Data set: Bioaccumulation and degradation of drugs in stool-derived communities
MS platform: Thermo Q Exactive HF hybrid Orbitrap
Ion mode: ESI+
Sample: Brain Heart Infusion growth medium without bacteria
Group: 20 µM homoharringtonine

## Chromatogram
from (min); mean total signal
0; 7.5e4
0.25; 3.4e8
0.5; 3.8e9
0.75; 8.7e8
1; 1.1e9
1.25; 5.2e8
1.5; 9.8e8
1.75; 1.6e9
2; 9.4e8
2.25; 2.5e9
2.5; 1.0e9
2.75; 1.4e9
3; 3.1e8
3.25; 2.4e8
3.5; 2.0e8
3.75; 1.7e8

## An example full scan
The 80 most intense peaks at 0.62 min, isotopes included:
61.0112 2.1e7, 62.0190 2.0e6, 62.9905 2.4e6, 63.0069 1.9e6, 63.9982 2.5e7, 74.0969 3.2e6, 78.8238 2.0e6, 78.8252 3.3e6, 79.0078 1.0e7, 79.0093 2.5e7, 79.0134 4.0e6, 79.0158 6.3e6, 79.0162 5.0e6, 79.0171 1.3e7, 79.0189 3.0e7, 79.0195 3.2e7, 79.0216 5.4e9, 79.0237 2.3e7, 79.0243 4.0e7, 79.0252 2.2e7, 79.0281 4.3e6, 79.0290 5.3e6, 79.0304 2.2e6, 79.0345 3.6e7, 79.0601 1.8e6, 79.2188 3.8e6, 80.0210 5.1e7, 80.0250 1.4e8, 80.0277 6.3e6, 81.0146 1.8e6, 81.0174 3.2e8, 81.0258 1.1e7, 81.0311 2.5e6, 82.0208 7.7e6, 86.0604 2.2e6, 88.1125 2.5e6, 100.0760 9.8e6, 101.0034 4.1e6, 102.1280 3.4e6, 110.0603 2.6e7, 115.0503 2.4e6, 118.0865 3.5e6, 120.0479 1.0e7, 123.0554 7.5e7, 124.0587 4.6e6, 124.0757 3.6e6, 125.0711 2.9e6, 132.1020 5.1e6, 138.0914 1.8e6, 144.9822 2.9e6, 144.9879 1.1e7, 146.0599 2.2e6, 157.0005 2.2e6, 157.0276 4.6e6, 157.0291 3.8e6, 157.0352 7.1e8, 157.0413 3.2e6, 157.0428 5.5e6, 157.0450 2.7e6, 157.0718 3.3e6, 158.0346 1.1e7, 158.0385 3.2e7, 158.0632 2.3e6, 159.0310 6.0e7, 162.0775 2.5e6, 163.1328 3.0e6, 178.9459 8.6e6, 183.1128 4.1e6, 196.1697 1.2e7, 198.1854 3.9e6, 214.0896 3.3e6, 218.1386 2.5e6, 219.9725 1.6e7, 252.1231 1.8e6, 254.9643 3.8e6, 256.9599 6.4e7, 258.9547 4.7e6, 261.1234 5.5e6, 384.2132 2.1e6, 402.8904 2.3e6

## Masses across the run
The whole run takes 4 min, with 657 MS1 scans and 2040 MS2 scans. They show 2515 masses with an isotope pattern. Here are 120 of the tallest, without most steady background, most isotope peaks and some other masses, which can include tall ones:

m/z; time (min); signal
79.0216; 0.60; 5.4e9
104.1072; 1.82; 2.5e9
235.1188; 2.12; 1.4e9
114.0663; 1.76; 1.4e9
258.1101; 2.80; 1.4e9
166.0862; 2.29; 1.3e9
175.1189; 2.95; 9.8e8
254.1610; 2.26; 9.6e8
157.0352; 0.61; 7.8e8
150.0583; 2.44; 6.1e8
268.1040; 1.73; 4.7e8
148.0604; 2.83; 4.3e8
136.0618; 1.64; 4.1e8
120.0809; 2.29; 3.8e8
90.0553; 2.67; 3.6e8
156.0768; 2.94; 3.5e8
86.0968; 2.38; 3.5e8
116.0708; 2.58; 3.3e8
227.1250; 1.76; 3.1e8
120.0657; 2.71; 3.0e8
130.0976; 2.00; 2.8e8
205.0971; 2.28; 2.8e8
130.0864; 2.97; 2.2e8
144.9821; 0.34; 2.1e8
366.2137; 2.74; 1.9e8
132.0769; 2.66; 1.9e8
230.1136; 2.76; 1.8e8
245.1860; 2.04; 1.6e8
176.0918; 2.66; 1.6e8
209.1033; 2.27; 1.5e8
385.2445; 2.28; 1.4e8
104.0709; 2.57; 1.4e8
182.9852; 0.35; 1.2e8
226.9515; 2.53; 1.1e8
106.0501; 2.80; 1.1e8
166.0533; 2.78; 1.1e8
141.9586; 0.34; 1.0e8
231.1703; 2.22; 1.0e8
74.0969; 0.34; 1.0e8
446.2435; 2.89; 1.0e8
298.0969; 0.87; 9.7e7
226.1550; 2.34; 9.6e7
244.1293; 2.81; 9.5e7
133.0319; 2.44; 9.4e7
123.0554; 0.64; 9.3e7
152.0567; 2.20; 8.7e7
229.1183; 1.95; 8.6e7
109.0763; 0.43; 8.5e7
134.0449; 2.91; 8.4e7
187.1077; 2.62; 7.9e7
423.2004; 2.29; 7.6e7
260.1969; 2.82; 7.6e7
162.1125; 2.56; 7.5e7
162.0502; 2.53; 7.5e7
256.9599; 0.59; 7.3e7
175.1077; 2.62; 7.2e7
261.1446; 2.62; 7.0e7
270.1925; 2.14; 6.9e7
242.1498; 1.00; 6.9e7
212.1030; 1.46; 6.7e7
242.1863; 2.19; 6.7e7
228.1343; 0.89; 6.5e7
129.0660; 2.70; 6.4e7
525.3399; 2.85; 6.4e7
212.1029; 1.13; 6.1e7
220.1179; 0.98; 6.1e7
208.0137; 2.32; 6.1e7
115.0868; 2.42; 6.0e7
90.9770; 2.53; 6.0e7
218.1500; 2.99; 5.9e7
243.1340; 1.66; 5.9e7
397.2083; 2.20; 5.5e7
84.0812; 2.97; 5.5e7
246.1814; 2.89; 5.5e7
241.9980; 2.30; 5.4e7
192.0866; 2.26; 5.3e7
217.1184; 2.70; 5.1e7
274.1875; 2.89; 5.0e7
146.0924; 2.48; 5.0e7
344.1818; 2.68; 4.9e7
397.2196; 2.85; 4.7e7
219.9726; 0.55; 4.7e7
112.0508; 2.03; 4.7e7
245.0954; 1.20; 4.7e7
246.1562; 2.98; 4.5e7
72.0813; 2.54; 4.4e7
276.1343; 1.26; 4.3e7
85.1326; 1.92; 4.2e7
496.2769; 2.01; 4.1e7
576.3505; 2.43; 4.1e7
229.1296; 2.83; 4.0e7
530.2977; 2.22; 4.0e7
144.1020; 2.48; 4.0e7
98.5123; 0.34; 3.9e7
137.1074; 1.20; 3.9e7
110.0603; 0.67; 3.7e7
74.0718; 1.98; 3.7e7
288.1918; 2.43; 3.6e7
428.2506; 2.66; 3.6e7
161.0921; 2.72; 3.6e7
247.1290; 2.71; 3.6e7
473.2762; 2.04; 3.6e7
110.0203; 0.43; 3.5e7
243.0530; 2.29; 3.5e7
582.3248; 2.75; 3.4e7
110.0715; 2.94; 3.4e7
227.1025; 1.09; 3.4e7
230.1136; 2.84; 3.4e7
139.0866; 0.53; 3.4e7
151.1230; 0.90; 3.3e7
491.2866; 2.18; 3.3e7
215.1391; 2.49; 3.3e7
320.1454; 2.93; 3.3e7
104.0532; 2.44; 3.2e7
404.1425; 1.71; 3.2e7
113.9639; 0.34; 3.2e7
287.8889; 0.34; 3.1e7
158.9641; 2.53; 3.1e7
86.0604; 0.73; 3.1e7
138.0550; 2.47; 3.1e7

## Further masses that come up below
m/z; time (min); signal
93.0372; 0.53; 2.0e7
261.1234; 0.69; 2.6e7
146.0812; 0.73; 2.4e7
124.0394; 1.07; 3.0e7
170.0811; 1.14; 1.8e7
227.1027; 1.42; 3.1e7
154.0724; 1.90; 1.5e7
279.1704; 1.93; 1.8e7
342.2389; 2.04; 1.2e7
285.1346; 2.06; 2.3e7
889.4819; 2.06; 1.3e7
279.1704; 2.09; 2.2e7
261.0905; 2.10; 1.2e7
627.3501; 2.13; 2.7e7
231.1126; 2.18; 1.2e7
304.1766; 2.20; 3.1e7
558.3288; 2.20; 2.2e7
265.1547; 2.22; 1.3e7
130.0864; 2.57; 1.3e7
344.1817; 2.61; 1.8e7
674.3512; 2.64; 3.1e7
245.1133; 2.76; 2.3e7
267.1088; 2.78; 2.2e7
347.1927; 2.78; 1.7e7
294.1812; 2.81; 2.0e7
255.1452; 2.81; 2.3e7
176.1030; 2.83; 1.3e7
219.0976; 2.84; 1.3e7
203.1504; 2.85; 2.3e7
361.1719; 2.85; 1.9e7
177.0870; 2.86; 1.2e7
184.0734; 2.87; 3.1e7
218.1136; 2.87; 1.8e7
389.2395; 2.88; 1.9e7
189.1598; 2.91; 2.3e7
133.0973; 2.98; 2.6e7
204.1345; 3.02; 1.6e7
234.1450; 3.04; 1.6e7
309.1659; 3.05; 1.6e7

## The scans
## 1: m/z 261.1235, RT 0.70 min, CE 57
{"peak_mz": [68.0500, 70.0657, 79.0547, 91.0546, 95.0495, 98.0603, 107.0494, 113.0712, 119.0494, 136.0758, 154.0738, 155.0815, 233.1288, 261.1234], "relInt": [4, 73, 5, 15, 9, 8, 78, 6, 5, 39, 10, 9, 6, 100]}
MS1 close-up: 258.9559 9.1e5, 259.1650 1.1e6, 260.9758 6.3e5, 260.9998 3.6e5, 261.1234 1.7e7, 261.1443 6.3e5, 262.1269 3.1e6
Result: Neutral formula C14H16N2O3 ([M+H]+); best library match cyclo(tyrosyl-prolyl), SMILES O=C1C(Cc2ccc(O)cc2)N=C(O)C2CCCN12. Compound class: Organic acids and derivatives / Carboxylic acids and derivatives.
Peak assignments: 70.0657: C4H8N+ pyrrolinium (proline/pyrrolidine immonium); 79.0547: C6H7+ loss of C8H10N2O3; 91.0546: C7H7+ benzyl/tropylium; 95.0495: C6H7O+ (piece *c1ccc(O)cc1); 98.0603: C5H8NO+ loss of C9H9NO2; 107.0494: C7H7O+ hydroxybenzyl; 113.0712: C5H9N2O+ loss of C9H8O2; 119.0494: C8H7O+ loss of C6H10N2O2; 136.0758: C8H10NO+ tyrosine immonium; 154.0738: C7H10N2O2+•; 155.0815: C7H11N2O2+ (piece *C1N=C(O)C2CCCN2C1=O); 233.1288: C13H17N2O2+ loss of CO; 261.1234: C14H17N2O3+ precursor

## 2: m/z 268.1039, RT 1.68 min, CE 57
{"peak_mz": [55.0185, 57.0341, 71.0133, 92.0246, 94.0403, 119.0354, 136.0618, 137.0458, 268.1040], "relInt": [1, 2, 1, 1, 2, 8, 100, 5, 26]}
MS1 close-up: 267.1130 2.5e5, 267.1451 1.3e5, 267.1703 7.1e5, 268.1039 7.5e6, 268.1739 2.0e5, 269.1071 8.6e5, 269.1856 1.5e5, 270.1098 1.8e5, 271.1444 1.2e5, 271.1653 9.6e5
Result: [M+H]+, C10H13N5O4, Nc1ncnc2c1ncn2C1OC(CO)C(O)C1O, Adenosine [level 2]. (Purine nucleosides).
Peak assignments: 55.0185: C3H3O+; 57.0341: C3H5O+; 71.0133: C3H3O2+ loss of C7H11N5O2; 92.0246: C4H2N3+ loss of C6H12N2O4; 94.0403: C4H4N3+ loss of C6H10N2O4; 119.0354: C5H3N4+ loss of C5H11NO4; 136.0618: C5H6N5+ protonated adenine; 137.0458: C5H5N4O+ loss of C5H9NO3; 268.1040: C10H14N5O4+ precursor

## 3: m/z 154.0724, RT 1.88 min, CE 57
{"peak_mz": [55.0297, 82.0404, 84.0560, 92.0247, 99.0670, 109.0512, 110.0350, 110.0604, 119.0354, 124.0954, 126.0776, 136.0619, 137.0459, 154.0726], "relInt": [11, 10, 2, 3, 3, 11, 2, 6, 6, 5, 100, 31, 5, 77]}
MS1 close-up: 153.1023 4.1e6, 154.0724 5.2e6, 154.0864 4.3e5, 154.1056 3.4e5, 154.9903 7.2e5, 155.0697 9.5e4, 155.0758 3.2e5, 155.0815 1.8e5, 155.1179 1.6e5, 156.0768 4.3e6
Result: C5H7N5O, [M+H]+, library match (level 2). SMILES C(=O)Nc1c(N)ncnc1N. (Organoheterocyclic compounds / Diazines).
Peak assignments: 55.0297: C2H3N2+ loss of C3H5N3O; 82.0404: C3H4N3+ loss of C2H4N2O; 84.0560: C3H6N3+ loss of C2H2N2O; 92.0247: C4H2N3+ loss of CH6N2O; 109.0512: C4H5N4+ loss of CH3NO; 110.0350: C4H4N3O+ loss of CH4N2; 119.0354: C5H3N4+ loss of H2O + NH3; 136.0619: C5H6N5+ loss of H2O; 137.0459: C5H5N4O+ loss of NH3; 154.0726: C5H8N5O+ precursor

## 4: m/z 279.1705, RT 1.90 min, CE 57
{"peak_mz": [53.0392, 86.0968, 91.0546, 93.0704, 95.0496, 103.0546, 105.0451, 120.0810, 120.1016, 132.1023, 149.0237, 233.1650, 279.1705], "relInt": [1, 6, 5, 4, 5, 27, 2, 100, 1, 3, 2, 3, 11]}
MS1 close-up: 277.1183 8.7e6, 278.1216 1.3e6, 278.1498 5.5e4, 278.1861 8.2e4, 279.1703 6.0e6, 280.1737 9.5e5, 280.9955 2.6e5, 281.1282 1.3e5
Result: [M+H]+ of C15H22N2O3; a weak lead is 2-[[(2S)-2-amino-3-phenylpropanoyl]amino]hexanoic acid, CCCCC(NC(=O)C(N)Cc1ccccc1)C(=O)O or something close to it. Estimated probability 0.52. Likely class: Carboxylic acids and derivatives.
Peak assignments: 86.0968: C5H12N+ loss of C10H11NO3; 91.0546: C7H7+ loss of C8H16N2O3; 95.0496: C6H7O+ loss of C9H16N2O2; 103.0546: C8H7+ loss of C7H16N2O3; 120.0810: C8H10N+ loss of C7H13NO3; 279.1705: C15H23N2O3+ precursor

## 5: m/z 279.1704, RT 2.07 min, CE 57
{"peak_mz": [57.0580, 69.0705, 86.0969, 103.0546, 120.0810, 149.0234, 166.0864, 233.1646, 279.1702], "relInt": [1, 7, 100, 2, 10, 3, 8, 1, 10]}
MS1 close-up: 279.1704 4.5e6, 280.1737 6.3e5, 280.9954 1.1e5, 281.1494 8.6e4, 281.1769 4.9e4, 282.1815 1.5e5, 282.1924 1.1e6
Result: [M+H]+ of C15H22N2O3; a weak lead is H-Leu-Phe-OH, CC(C)CC(N)C(=O)NC(Cc1ccccc1)C(=O)O or something close to it. Estimated probability 0.52. Likely class: Carboxylic acids and derivatives.
Peak assignments: 69.0705: C5H9+; 86.0969: C5H12N+ loss of C10H11NO3; 120.0810: C8H10N+ loss of C7H13NO3; 166.0864: C9H12NO2+ loss of C6H11NO; 279.1702: C15H23N2O3+ precursor

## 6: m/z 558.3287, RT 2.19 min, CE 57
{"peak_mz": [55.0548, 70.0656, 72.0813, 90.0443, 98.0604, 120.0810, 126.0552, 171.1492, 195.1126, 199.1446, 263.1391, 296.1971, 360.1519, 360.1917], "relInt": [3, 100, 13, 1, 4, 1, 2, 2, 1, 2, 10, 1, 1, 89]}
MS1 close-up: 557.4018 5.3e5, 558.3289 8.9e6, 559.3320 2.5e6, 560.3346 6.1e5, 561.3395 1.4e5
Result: [M+H]+ of C29H43N5O6; probably CC(C)C(N)C(=O)NC(C(=O)N1CCCC1C(=O)N1CCCC1C(=O)NC(Cc1ccccc1)C(=O)O)C(C)C or a near isomer. Estimated probability 0.77. Likely class: Polypeptides.
Peak assignments: 70.0656: C4H8N+; 72.0813: C4H10N+; 263.1391: C14H19N2O3+

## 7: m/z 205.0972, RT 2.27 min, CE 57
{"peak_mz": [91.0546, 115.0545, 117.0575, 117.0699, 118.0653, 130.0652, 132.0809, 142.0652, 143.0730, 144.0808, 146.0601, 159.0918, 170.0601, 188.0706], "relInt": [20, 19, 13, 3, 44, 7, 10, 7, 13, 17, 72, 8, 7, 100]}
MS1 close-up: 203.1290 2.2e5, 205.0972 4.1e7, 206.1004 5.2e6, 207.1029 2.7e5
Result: Neutral formula C11H12N2O2 ([M+H]+); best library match Tryptophan, SMILES NC(Cc1c[nH]c2ccccc12)C(=O)O. (Organoheterocyclic compounds / Indoles and derivatives).
Peak assignments: 91.0546: C7H7+ loss of C4H6N2O2; 115.0545: C9H7+ loss of C2H6N2O2; 117.0575: C8H7N+•; 117.0699: C9H9+ loss of C2H4N2O2; 118.0653: C8H8N+ (piece *c1c[nH]c2ccccc12); 130.0652: C9H8N+ indolylmethyl (quinolinium); 132.0809: C9H10N+ (piece *Cc1c[nH]c2ccccc12); 142.0652: C10H8N+ loss of CH5NO2; 143.0730: C10H9N+•; 144.0808: C10H10N+ loss of CH3NO2; 146.0601: C9H8NO+ loss of C2H5NO; 159.0918: C10H11N2+ tryptophan immonium; 170.0601: C11H8NO+ loss of H2O + NH3; 188.0706: C11H10NO2+ loss of NH3

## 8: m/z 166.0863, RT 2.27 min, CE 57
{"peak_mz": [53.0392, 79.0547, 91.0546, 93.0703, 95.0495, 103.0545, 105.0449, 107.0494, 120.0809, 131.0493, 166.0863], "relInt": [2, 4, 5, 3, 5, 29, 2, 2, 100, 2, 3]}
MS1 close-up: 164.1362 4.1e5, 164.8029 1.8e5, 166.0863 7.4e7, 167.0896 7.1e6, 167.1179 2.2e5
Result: Level 2: Phenylalanine | C9H11NO2 | [M+H]+ | c1cccc(CC(N)C(=O)O)c1. Belongs to Carboxylic acids and derivatives.
Peak assignments: 53.0392: C4H5+ loss of C5H7NO2; 79.0547: C6H7+ (piece *c1ccccc1); 91.0546: C7H7+ benzyl/tropylium; 93.0703: C7H9+ (piece *Cc1ccccc1); 95.0495: C6H7O+ loss of C3H5NO; 103.0545: C8H7+ loss of CH5NO2; 107.0494: C7H7O+ loss of C2H5NO; 120.0809: C8H10N+ phenylalanine immonium; 166.0863: C9H12NO2+ precursor

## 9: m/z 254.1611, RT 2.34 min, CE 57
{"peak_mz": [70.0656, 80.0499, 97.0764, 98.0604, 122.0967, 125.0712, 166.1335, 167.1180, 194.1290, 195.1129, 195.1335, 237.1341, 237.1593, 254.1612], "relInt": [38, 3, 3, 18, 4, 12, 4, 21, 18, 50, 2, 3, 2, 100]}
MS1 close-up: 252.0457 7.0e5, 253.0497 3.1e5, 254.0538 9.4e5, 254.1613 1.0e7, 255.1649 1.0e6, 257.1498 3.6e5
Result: [M+H]+ of C11H19N5O2; a weak lead is Verpacamide A, NC(N)=NCCCC1NC(=O)C2CCCN2C1=O or something close to it. Estimated probability 0.68. Likely class: Carboxylic acids and derivatives.
Peak assignments: 70.0656: C4H8N+ loss of C7H12N4O2; 80.0499: C5H6N+ loss of C6H14N4O2; 97.0764: C5H9N2+ loss of C6H11N3O2; 98.0604: C5H8NO+ loss of C6H12N4O; 122.0967: C8H12N+ loss of C3H8N4O2; 125.0712: C6H9N2O+ loss of C5H11N3O; 166.1335: C9H16N3+ loss of C2H4N2O2; 167.1180: C9H15N2O+ loss of C2H5N3O; 194.1290: C10H16N3O+ loss of CH4N2O; 195.1129: C10H15N2O2+ loss of CH5N3; 254.1612: C11H20N5O2+ precursor

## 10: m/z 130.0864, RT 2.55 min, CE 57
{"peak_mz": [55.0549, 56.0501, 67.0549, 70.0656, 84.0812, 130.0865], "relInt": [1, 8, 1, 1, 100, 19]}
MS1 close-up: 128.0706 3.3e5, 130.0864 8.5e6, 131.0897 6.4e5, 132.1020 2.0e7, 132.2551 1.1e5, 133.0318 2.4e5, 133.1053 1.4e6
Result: [M+H]+ of C6H11NO2; best candidate, uncertain: Pipecolic acid, O=C(O)C1CCCCN1. Estimated probability 0.61. Likely class: Carboxylic acids and derivatives.
Possible structures for C6H11NO2 [M+H]+ (probability): 0.61 Pipecolic acid, O=C(O)C1CCCCN1; 0.39 something else
Peak assignments: 56.0501: C3H6N+ loss of C3H6O2; 84.0812: C5H10N+ loss of CH2O2; 130.0865: C6H12NO2+ precursor

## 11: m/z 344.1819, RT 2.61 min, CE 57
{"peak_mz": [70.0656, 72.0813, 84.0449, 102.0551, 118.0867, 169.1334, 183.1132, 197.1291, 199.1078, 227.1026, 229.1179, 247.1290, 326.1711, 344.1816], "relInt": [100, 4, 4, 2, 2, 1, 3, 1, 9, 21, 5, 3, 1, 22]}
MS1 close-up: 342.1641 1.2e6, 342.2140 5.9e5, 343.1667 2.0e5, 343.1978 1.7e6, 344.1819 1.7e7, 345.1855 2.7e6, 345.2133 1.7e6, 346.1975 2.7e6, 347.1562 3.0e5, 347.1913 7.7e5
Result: [M+H]+ of C15H25N3O6; probably Pro-Glu-Val, CC(C)C(NC(=O)C(CCC(=O)O)NC(=O)C1CCCN1)C(=O)O or a near isomer. Estimated probability 0.77. Likely class: Carboxylic acids and derivatives.
Peak assignments: 70.0656: C4H8N+; 199.1078: C9H15N2O3+ loss of C6H11NO3; 227.1026: C10H15N2O4+ loss of C5H11NO2; 344.1816: C15H26N3O6+ precursor

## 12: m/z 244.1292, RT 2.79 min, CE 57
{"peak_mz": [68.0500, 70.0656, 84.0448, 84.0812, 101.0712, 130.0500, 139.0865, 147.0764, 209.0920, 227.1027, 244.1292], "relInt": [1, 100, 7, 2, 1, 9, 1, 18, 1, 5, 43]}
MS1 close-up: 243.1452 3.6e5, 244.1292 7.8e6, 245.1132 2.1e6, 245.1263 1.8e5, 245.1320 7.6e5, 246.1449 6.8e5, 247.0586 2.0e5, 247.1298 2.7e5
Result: [M+H]+ of C10H17N3O4; probably Pro-Gln, NC(=O)CCC(NC(=O)C1CCCN1)C(=O)O or a near isomer. Estimated probability 0.83. Likely class: Carboxylic acids and derivatives.
Peak assignments: 70.0656: C4H8N+ loss of C6H10N2O4; 84.0448: C4H6NO+ loss of C6H12N2O3; 130.0500: C5H8NO3+ loss of C5H10N2O; 147.0764: C5H11N2O3+ loss of C5H7NO; 227.1027: C10H15N2O4+ loss of NH3; 244.1292: C10H18N3O4+ precursor

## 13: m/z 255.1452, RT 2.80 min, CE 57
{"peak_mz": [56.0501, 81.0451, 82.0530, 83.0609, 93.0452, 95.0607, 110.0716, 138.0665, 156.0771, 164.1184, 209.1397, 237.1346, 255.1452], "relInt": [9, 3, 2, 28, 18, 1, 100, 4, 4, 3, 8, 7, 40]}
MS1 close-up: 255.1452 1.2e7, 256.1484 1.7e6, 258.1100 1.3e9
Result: Formula C11H18N4O3, ion [M+H]+. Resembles histidyl-dl-valine (CC(C)C(NC(=O)C(N)Cc1c[nH]cn1)C(=O)O) but not peak for peak; possibly an isomer. (Organic acids and derivatives > Carboxylic acids and derivatives).
Peak assignments: 83.0609: C4H7N2+ loss of C7H12N2O3; 93.0452: C5H5N2+ loss of C6H14N2O3; 95.0607: C5H7N2+ loss of C6H12N2O3; 110.0716: C5H8N3+ loss of C6H11NO3; 138.0665: C6H8N3O+ loss of C5H11NO2; 156.0771: C6H10N3O2+ loss of C5H9NO; 164.1184: C9H14N3+ loss of C2H5NO3; 209.1397: C10H17N4O+ loss of CH2O2; 237.1346: C11H17N4O2+ loss of H2O; 255.1452: C11H19N4O3+ precursor

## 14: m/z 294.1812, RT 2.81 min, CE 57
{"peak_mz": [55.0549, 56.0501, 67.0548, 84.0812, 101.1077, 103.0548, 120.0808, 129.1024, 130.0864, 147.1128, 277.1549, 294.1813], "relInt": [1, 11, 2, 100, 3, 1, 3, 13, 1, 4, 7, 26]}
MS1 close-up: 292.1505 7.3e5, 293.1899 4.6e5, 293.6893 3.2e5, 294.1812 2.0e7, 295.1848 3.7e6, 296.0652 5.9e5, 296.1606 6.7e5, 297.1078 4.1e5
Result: [M+H]+ of C15H23N3O3; a weak lead is Lysylphenylalanine, NCCCCC(N)C(=O)NC(Cc1ccccc1)C(=O)O or something close to it. Estimated probability 0.59. Likely class: Carboxylic acids and derivatives.
Peak assignments: 56.0501: C3H6N+; 84.0812: C5H10N+; 129.1024: C6H13N2O+ loss of C9H11NO2; 277.1549: C15H21N2O3+ loss of NH3; 294.1813: C15H24N3O3+ precursor

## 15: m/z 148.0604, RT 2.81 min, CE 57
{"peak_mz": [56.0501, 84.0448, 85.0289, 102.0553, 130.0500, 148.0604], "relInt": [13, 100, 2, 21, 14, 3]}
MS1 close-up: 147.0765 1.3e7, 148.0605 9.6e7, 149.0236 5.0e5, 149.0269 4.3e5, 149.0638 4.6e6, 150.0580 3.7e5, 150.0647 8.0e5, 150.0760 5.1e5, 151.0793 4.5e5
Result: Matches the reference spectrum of glutamic acid. Formula C5H9NO4, ion [M+H]+, structure NC(CCC(=O)O)C(=O)O. Isomers are not excluded. Class: Organic acids and derivatives / Carboxylic acids and derivatives.
Peak assignments: 56.0501: C3H6N+ loss of C2H4O4; 84.0448: C4H6NO+ loss of CH2O2 + H2O; 85.0289: C4H5O2+ loss of CH5NO2; 102.0553: C4H8NO2+ loss of CH2O2; 130.0500: C5H8NO3+ loss of H2O; 148.0604: C5H10NO4+ precursor

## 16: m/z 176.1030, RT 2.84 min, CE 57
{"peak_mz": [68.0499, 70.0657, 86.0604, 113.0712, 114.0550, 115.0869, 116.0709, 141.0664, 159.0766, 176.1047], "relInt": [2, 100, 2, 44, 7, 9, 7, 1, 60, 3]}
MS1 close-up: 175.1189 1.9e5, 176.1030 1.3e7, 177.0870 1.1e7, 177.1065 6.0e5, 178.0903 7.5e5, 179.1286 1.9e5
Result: C6H13N3O3, seen as [M+H]+. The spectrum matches Citrulline, NC(=O)NCCCC(N)C(=O)O (MSI level 2). Regioisomers cannot be ruled out by MS2. Belongs to Carboxylic acids and derivatives.
Peak assignments: 70.0657: C4H8N+ loss of C2H6N2O3; 113.0712: C5H9N2O+ loss of CH5NO2; 114.0550: C5H8NO2+ loss of CH6N2O; 115.0869: C5H11N2O+ loss of CH3NO2; 116.0709: C5H10NO2+ (piece *CCCC(N)C(=O)O); 159.0766: C6H11N2O3+ loss of NH3; 176.1047: C6H14N3O3+ precursor

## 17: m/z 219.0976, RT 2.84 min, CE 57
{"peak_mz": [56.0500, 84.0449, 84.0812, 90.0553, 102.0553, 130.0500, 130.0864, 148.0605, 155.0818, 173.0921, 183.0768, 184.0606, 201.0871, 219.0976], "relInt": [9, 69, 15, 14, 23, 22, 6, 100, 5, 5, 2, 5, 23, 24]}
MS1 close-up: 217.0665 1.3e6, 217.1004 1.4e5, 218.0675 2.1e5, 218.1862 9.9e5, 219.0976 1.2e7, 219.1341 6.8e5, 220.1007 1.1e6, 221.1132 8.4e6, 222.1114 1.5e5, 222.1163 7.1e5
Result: [M+H]+ of C8H14N2O5; probably Alanine glutamate, CC(N)C(=O)NC(CCC(=O)O)C(=O)O or a near isomer. Estimated probability 0.81. Likely class: Carboxylic acids and derivatives.
Peak assignments: 56.0500: C3H6N+ loss of C5H9NO5; 84.0449: C4H6NO+ loss of C4H9NO4; 84.0812: C5H10N+ loss of C3H5NO5; 90.0553: C3H8NO2+ loss of C5H7NO3; 102.0553: C4H8NO2+ loss of C4H7NO3; 130.0500: C5H8NO3+ loss of C3H7NO2; 130.0864: C6H12NO2+ loss of C2H3NO3; 148.0605: C5H10NO4+ loss of C3H5NO; 155.0818: C7H11N2O2+ loss of CH2O2 + H2O; 173.0921: C7H13N2O3+ loss of CH2O2; 184.0606: C8H10NO4+ loss of H2O + NH3; 201.0871: C8H13N2O4+ loss of H2O; 219.0976: C8H15N2O5+ precursor

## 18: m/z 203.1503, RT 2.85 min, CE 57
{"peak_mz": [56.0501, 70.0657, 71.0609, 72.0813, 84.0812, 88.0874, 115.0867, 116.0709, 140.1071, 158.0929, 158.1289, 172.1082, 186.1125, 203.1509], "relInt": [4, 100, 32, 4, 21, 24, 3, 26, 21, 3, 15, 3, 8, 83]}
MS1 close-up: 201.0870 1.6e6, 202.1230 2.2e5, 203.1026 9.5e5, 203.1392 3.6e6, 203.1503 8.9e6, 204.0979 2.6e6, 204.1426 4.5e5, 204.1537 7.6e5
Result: [M+H]+ of C8H18N4O2; best candidate, uncertain: Symmetric dimethylarginine, CN=C(NC)NCCCC(N)C(=O)O. Estimated probability 0.63. Likely class: Carboxylic acids and derivatives.
Possible structures for C8H18N4O2 [M+H]+ (probability): 0.63 Symmetric dimethylarginine, CN=C(NC)NCCCC(N)C(=O)O; 0.03 N,N-dimethylarginine, [H]N=C(NCCCC(N)C(=O)O)N(C)C; 0.34 something else
Peak assignments: 56.0501: C3H6N+ loss of C5H13N3O2; 70.0657: C4H8N+ loss of C4H11N3O2; 71.0609: C3H7N2+ loss of C5H12N2O2; 72.0813: C4H10N+ loss of C4H9N3O2; 84.0812: C5H10N+ loss of C3H9N3O2; 88.0874: C3H10N3+ loss of C5H9NO2; 116.0709: C5H10NO2+ loss of C3H9N3; 158.1289: C7H16N3O+ loss of CH3NO; 203.1509: C8H19N4O2+ precursor

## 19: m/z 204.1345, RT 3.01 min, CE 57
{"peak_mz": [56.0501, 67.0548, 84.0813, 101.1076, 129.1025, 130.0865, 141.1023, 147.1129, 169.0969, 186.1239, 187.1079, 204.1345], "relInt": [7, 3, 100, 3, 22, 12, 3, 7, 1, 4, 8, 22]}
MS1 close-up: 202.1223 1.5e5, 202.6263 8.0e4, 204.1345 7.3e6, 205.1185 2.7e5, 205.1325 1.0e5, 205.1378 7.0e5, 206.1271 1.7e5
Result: [M+H]+ of C8H17N3O3; a weak lead is GK dipeptide, NCCCCC(NC(=O)CN)C(=O)O or something close to it. Estimated probability 0.52. Likely class: Carboxylic acids and derivatives.
Peak assignments: 56.0501: C3H6N+ loss of C5H12N2O3; 84.0813: C5H10N+ loss of C3H8N2O3; 129.1025: C6H13N2O+ loss of C2H5NO2; 130.0865: C6H12NO2+ loss of C2H6N2O; 147.1129: C6H15N2O2+ loss of C2H3NO; 187.1079: C8H15N2O3+ loss of NH3; 204.1345: C8H18N3O3+ precursor

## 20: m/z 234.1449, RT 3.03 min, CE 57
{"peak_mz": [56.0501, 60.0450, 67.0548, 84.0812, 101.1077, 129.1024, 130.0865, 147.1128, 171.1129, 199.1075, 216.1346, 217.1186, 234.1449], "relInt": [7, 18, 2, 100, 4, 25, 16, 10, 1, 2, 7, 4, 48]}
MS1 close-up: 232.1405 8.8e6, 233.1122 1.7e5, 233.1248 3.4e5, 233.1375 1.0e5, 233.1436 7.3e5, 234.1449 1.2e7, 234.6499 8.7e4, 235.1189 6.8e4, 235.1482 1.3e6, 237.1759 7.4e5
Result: [M+H]+ of C9H19N3O4; probably Seryl-lysine, NCCCCC(NC(=O)C(N)CO)C(=O)O or a near isomer. Estimated probability 0.78. Likely class: Carboxylic acids and derivatives.
Peak assignments: 56.0501: C3H6N+ loss of C6H14N2O4; 60.0450: C2H6NO+ loss of C7H14N2O3; 84.0812: C5H10N+ loss of C4H10N2O4; 101.1077: C5H13N2+ loss of C4H7NO4; 129.1024: C6H13N2O+ loss of C3H7NO3; 130.0865: C6H12NO2+ loss of C3H8N2O2; 147.1128: C6H15N2O2+ loss of C3H5NO2; 216.1346: C9H18N3O3+ loss of H2O; 217.1186: C9H17N2O4+ loss of NH3; 234.1449: C9H20N3O4+ precursor

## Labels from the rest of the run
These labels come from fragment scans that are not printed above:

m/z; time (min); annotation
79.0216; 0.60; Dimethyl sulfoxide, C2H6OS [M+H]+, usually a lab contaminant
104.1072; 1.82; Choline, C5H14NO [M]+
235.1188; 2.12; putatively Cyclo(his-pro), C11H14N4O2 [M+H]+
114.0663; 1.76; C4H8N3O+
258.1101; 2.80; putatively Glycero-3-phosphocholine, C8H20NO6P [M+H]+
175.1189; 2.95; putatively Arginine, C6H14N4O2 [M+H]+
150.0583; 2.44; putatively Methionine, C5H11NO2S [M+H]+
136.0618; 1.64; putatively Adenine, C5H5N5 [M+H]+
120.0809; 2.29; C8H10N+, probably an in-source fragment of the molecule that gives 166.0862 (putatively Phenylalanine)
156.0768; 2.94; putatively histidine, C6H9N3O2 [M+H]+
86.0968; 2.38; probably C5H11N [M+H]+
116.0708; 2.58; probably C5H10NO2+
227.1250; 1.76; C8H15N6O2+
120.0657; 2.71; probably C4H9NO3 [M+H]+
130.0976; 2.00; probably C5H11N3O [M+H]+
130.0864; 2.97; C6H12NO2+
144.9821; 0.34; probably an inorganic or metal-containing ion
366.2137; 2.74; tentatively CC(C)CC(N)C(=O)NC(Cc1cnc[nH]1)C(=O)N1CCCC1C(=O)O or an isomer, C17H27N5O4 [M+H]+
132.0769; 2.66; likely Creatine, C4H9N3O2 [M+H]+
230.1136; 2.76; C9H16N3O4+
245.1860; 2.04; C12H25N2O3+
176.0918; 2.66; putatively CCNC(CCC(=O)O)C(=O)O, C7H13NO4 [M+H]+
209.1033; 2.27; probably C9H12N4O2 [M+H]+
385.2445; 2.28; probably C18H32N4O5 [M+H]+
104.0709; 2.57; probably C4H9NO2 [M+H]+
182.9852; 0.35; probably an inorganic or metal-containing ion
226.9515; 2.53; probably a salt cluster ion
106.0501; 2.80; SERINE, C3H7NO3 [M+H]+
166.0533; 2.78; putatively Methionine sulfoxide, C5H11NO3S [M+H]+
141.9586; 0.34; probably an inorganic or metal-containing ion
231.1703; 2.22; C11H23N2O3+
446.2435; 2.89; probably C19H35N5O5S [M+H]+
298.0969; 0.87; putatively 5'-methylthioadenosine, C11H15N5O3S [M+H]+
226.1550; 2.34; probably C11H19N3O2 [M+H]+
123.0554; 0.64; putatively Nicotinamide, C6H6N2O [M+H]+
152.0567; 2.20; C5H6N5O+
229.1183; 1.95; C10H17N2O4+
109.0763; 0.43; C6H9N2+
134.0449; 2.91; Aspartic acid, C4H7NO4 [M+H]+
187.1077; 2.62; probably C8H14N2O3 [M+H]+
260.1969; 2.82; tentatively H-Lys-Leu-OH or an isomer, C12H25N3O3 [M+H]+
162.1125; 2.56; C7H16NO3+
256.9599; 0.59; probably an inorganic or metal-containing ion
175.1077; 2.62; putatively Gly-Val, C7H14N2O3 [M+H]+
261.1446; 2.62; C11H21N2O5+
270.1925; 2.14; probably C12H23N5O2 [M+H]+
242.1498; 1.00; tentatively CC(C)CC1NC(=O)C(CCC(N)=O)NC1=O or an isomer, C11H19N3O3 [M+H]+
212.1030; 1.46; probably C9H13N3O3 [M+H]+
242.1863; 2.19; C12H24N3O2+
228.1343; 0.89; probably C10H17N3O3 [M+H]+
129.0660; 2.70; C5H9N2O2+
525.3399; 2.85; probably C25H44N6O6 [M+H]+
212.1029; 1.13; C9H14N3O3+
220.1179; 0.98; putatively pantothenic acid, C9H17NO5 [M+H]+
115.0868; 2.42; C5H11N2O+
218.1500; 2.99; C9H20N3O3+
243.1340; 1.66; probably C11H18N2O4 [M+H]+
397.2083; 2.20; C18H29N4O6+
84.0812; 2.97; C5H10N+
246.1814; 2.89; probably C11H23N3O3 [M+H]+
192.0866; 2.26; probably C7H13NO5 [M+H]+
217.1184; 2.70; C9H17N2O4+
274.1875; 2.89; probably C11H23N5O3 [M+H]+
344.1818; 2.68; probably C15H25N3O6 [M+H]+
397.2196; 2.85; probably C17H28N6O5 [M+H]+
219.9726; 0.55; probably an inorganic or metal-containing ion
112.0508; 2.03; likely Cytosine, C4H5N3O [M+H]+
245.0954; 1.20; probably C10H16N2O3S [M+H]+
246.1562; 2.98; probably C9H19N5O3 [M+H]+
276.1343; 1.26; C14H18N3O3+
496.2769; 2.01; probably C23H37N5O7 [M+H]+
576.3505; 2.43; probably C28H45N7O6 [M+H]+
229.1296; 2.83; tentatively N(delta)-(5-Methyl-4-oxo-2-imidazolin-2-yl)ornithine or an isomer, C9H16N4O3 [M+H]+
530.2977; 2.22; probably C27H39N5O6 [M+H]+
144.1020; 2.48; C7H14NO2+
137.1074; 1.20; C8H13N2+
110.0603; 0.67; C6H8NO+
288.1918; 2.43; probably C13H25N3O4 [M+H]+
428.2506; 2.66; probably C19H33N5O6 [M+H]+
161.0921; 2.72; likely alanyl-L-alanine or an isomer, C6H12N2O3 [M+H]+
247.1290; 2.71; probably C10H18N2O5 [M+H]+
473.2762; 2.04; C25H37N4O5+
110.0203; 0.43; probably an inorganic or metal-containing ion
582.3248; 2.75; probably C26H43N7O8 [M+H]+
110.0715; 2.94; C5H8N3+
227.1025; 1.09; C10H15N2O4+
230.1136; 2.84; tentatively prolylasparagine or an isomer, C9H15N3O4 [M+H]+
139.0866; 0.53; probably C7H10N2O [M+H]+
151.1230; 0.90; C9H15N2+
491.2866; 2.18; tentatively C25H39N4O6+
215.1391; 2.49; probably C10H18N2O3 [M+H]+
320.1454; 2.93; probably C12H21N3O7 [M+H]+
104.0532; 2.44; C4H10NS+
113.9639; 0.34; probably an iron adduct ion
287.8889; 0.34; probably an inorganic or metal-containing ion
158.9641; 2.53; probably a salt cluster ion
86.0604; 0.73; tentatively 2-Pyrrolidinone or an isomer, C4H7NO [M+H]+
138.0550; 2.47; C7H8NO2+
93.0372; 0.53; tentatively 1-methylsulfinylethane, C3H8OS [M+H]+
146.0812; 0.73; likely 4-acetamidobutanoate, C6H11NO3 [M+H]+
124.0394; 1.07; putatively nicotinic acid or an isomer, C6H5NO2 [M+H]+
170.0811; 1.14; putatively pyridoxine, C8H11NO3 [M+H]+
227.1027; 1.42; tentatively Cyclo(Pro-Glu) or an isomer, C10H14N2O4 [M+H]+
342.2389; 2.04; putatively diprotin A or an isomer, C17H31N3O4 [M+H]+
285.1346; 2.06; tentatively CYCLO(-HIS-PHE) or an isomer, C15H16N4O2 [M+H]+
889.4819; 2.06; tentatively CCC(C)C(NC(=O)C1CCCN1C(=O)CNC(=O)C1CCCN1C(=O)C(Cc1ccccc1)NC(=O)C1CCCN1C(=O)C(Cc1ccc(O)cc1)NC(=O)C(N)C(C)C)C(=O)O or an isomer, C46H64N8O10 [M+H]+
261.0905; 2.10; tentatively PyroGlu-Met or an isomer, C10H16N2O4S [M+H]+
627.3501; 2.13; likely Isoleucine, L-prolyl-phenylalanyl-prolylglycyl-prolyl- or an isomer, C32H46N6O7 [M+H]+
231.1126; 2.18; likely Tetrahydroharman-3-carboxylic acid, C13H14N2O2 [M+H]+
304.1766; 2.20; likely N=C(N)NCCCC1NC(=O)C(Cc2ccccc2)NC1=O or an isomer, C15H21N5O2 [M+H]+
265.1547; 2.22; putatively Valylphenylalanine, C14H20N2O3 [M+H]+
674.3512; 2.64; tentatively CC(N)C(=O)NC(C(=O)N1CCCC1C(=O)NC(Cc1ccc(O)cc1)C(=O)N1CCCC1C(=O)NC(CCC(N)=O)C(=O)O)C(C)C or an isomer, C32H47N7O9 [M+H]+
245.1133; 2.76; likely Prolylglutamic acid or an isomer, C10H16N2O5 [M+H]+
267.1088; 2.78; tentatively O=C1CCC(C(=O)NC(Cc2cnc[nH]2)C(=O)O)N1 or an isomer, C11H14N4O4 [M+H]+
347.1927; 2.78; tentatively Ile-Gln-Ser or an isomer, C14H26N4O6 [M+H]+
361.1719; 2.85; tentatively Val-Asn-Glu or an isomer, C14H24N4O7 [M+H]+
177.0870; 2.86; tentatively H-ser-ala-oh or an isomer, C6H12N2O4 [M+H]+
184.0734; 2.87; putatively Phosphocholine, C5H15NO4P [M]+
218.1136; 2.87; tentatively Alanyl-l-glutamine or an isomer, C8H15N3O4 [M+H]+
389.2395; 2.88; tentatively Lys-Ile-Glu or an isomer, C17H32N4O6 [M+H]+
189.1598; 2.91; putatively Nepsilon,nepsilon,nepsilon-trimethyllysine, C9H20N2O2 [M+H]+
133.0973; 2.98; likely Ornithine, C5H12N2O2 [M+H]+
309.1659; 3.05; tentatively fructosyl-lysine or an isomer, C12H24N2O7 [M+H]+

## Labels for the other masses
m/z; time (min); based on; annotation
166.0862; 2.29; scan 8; putatively Phenylalanine, C9H11NO2 [M+H]+
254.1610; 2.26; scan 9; tentatively Verpacamide A or an isomer, C11H19N5O2 [M+H]+
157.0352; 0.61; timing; probably [2M+H]+ of the molecule that gives 79.0216 (Dimethyl sulfoxide), usually a lab contaminant
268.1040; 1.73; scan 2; putatively Adenosine, C10H13N5O4 [M+H]+
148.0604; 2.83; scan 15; putatively glutamic acid, C5H9NO4 [M+H]+
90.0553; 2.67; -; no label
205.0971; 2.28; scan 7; putatively Tryptophan, C11H12N2O2 [M+H]+
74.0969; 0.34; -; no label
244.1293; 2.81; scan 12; likely Pro-Gln or an isomer, C10H17N3O4 [M+H]+
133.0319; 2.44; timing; probably [M+H-NH3]+ of the molecule that gives 150.0583 (putatively Methionine)
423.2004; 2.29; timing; probably [M+K]+ of the molecule that gives 385.2445 (C18H32N4O5)
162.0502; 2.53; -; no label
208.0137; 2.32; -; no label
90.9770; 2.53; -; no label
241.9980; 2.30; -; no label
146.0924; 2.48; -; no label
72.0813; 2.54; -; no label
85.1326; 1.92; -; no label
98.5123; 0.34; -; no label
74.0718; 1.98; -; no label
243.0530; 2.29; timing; probably [M+K]+ of the molecule that gives 205.0971 (putatively Tryptophan)
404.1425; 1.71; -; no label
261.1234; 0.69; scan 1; putatively cyclo(tyrosyl-prolyl), C14H16N2O3 [M+H]+
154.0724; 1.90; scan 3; putatively Nc1ncnc(N)c1NC=O, C5H7N5O [M+H]+
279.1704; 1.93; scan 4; tentatively 2-[[(2S)-2-amino-3-phenylpropanoyl]amino]hexanoic acid or an isomer, C15H22N2O3 [M+H]+
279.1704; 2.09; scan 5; tentatively H-Leu-Phe-OH or an isomer, C15H22N2O3 [M+H]+
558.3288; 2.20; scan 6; likely CC(C)C(N)C(=O)NC(C(=O)N1CCCC1C(=O)N1CCCC1C(=O)NC(Cc1ccccc1)C(=O)O)C(C)C or an isomer, C29H43N5O6 [M+H]+
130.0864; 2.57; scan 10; tentatively Pipecolic acid, C6H11NO2 [M+H]+
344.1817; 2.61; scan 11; likely Pro-Glu-Val or an isomer, C15H25N3O6 [M+H]+
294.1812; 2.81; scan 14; tentatively Lysylphenylalanine or an isomer, C15H23N3O3 [M+H]+
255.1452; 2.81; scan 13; tentatively histidyl-dl-valine or an isomer, C11H18N4O3 [M+H]+
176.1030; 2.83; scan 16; putatively Citrulline, C6H13N3O3 [M+H]+
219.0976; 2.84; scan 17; likely Alanine glutamate or an isomer, C8H14N2O5 [M+H]+
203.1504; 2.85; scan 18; tentatively Symmetric dimethylarginine, C8H18N4O2 [M+H]+
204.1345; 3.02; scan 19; tentatively GK dipeptide or an isomer, C8H17N3O3 [M+H]+
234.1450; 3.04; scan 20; likely Seryl-lysine or an isomer, C9H19N3O4 [M+H]+

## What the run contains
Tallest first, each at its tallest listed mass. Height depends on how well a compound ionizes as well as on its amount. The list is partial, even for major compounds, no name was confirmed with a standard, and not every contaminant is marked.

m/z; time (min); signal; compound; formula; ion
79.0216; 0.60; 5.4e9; Dimethyl sulfoxide, usually a lab contaminant; C2H6OS; [M+H]+
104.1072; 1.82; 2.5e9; Choline; C5H14NO; [M]+
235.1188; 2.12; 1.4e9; putatively Cyclo(his-pro); C11H14N4O2; [M+H]+
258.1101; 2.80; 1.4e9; putatively Glycero-3-phosphocholine; C8H20NO6P; [M+H]+
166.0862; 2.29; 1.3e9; putatively Phenylalanine; C9H11NO2; [M+H]+
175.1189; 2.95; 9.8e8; putatively Arginine; C6H14N4O2; [M+H]+
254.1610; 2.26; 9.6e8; tentatively Verpacamide A or an isomer; C11H19N5O2; [M+H]+
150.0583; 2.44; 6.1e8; putatively Methionine; C5H11NO2S; [M+H]+
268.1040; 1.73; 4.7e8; putatively Adenosine; C10H13N5O4; [M+H]+
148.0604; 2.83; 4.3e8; putatively glutamic acid; C5H9NO4; [M+H]+
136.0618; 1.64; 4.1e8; putatively Adenine; C5H5N5; [M+H]+
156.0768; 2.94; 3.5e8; putatively histidine; C6H9N3O2; [M+H]+
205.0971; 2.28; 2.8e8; putatively Tryptophan; C11H12N2O2; [M+H]+
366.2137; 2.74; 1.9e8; tentatively CC(C)CC(N)C(=O)NC(Cc1cnc[nH]1)C(=O)N1CCCC1C(=O)O or an isomer; C17H27N5O4; [M+H]+
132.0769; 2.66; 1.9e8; likely Creatine; C4H9N3O2; [M+H]+
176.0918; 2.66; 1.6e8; putatively CCNC(CCC(=O)O)C(=O)O; C7H13NO4; [M+H]+
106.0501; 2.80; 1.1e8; SERINE; C3H7NO3; [M+H]+
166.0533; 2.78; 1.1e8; putatively Methionine sulfoxide; C5H11NO3S; [M+H]+
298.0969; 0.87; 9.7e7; putatively 5'-methylthioadenosine; C11H15N5O3S; [M+H]+
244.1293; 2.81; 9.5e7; likely Pro-Gln or an isomer; C10H17N3O4; [M+H]+
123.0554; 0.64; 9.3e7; putatively Nicotinamide; C6H6N2O; [M+H]+
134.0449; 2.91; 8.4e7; Aspartic acid; C4H7NO4; [M+H]+
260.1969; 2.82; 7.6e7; tentatively H-Lys-Leu-OH or an isomer; C12H25N3O3; [M+H]+
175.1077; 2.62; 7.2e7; putatively Gly-Val; C7H14N2O3; [M+H]+
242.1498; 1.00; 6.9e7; tentatively CC(C)CC1NC(=O)C(CCC(N)=O)NC1=O or an isomer; C11H19N3O3; [M+H]+
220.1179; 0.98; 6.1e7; putatively pantothenic acid; C9H17NO5; [M+H]+
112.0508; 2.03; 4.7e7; likely Cytosine; C4H5N3O; [M+H]+
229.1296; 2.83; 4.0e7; tentatively N(delta)-(5-Methyl-4-oxo-2-imidazolin-2-yl)ornithine or an isomer; C9H16N4O3; [M+H]+
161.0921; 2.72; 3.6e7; likely alanyl-L-alanine or an isomer; C6H12N2O3; [M+H]+
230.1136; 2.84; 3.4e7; tentatively prolylasparagine or an isomer; C9H15N3O4; [M+H]+
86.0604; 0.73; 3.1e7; tentatively 2-Pyrrolidinone or an isomer; C4H7NO; [M+H]+
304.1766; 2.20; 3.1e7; likely N=C(N)NCCCC1NC(=O)C(Cc2ccccc2)NC1=O or an isomer; C15H21N5O2; [M+H]+
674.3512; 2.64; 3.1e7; tentatively CC(N)C(=O)NC(C(=O)N1CCCC1C(=O)NC(Cc1ccc(O)cc1)C(=O)N1CCCC1C(=O)NC(CCC(N)=O)C(=O)O)C(C)C or an isomer; C32H47N7O9; [M+H]+
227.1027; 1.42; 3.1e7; tentatively Cyclo(Pro-Glu) or an isomer; C10H14N2O4; [M+H]+
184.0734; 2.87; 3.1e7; putatively Phosphocholine; C5H15NO4P; [M]+
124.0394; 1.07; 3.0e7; putatively nicotinic acid or an isomer; C6H5NO2; [M+H]+
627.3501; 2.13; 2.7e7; likely Isoleucine, L-prolyl-phenylalanyl-prolylglycyl-prolyl- or an isomer; C32H46N6O7; [M+H]+
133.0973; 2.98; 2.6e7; likely Ornithine; C5H12N2O2; [M+H]+
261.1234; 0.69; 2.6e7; putatively cyclo(tyrosyl-prolyl); C14H16N2O3; [M+H]+
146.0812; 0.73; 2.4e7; likely 4-acetamidobutanoate; C6H11NO3; [M+H]+
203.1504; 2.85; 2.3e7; tentatively Symmetric dimethylarginine; C8H18N4O2; [M+H]+
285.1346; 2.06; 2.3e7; tentatively CYCLO(-HIS-PHE) or an isomer; C15H16N4O2; [M+H]+
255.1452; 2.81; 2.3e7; tentatively histidyl-dl-valine or an isomer; C11H18N4O3; [M+H]+
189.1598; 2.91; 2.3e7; putatively Nepsilon,nepsilon,nepsilon-trimethyllysine; C9H20N2O2; [M+H]+
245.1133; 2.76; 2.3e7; likely Prolylglutamic acid or an isomer; C10H16N2O5; [M+H]+
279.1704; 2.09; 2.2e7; tentatively H-Leu-Phe-OH or an isomer; C15H22N2O3; [M+H]+
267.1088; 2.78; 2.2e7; tentatively O=C1CCC(C(=O)NC(Cc2cnc[nH]2)C(=O)O)N1 or an isomer; C11H14N4O4; [M+H]+
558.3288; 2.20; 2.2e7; likely CC(C)C(N)C(=O)NC(C(=O)N1CCCC1C(=O)N1CCCC1C(=O)NC(Cc1ccccc1)C(=O)O)C(C)C or an isomer; C29H43N5O6; [M+H]+
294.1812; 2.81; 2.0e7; tentatively Lysylphenylalanine or an isomer; C15H23N3O3; [M+H]+
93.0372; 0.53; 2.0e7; tentatively 1-methylsulfinylethane; C3H8OS; [M+H]+
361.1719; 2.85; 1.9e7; tentatively Val-Asn-Glu or an isomer; C14H24N4O7; [M+H]+
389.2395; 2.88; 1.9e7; tentatively Lys-Ile-Glu or an isomer; C17H32N4O6; [M+H]+
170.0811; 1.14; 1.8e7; putatively pyridoxine; C8H11NO3; [M+H]+
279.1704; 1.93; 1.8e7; tentatively 2-[[(2S)-2-amino-3-phenylpropanoyl]amino]hexanoic acid or an isomer; C15H22N2O3; [M+H]+
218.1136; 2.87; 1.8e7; tentatively Alanyl-l-glutamine or an isomer; C8H15N3O4; [M+H]+
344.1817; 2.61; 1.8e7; likely Pro-Glu-Val or an isomer; C15H25N3O6; [M+H]+
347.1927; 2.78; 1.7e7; tentatively Ile-Gln-Ser or an isomer; C14H26N4O6; [M+H]+
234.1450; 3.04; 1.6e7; likely Seryl-lysine or an isomer; C9H19N3O4; [M+H]+
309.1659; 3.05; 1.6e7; tentatively fructosyl-lysine or an isomer; C12H24N2O7; [M+H]+
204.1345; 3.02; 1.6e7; tentatively GK dipeptide or an isomer; C8H17N3O3; [M+H]+
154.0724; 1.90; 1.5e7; putatively Nc1ncnc(N)c1NC=O; C5H7N5O; [M+H]+
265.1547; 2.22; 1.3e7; putatively Valylphenylalanine; C14H20N2O3; [M+H]+
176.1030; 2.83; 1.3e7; putatively Citrulline; C6H13N3O3; [M+H]+
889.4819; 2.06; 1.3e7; tentatively CCC(C)C(NC(=O)C1CCCN1C(=O)CNC(=O)C1CCCN1C(=O)C(Cc1ccccc1)NC(=O)C1CCCN1C(=O)C(Cc1ccc(O)cc1)NC(=O)C(N)C(C)C)C(=O)O or an isomer; C46H64N8O10; [M+H]+
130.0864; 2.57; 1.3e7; tentatively Pipecolic acid; C6H11NO2; [M+H]+
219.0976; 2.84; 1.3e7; likely Alanine glutamate or an isomer; C8H14N2O5; [M+H]+
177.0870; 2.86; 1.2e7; tentatively H-ser-ala-oh or an isomer; C6H12N2O4; [M+H]+
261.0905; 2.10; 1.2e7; tentatively PyroGlu-Met or an isomer; C10H16N2O4S; [M+H]+
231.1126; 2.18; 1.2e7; likely Tetrahydroharman-3-carboxylic acid; C13H14N2O2; [M+H]+
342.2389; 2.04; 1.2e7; putatively diprotin A or an isomer; C17H31N3O4; [M+H]+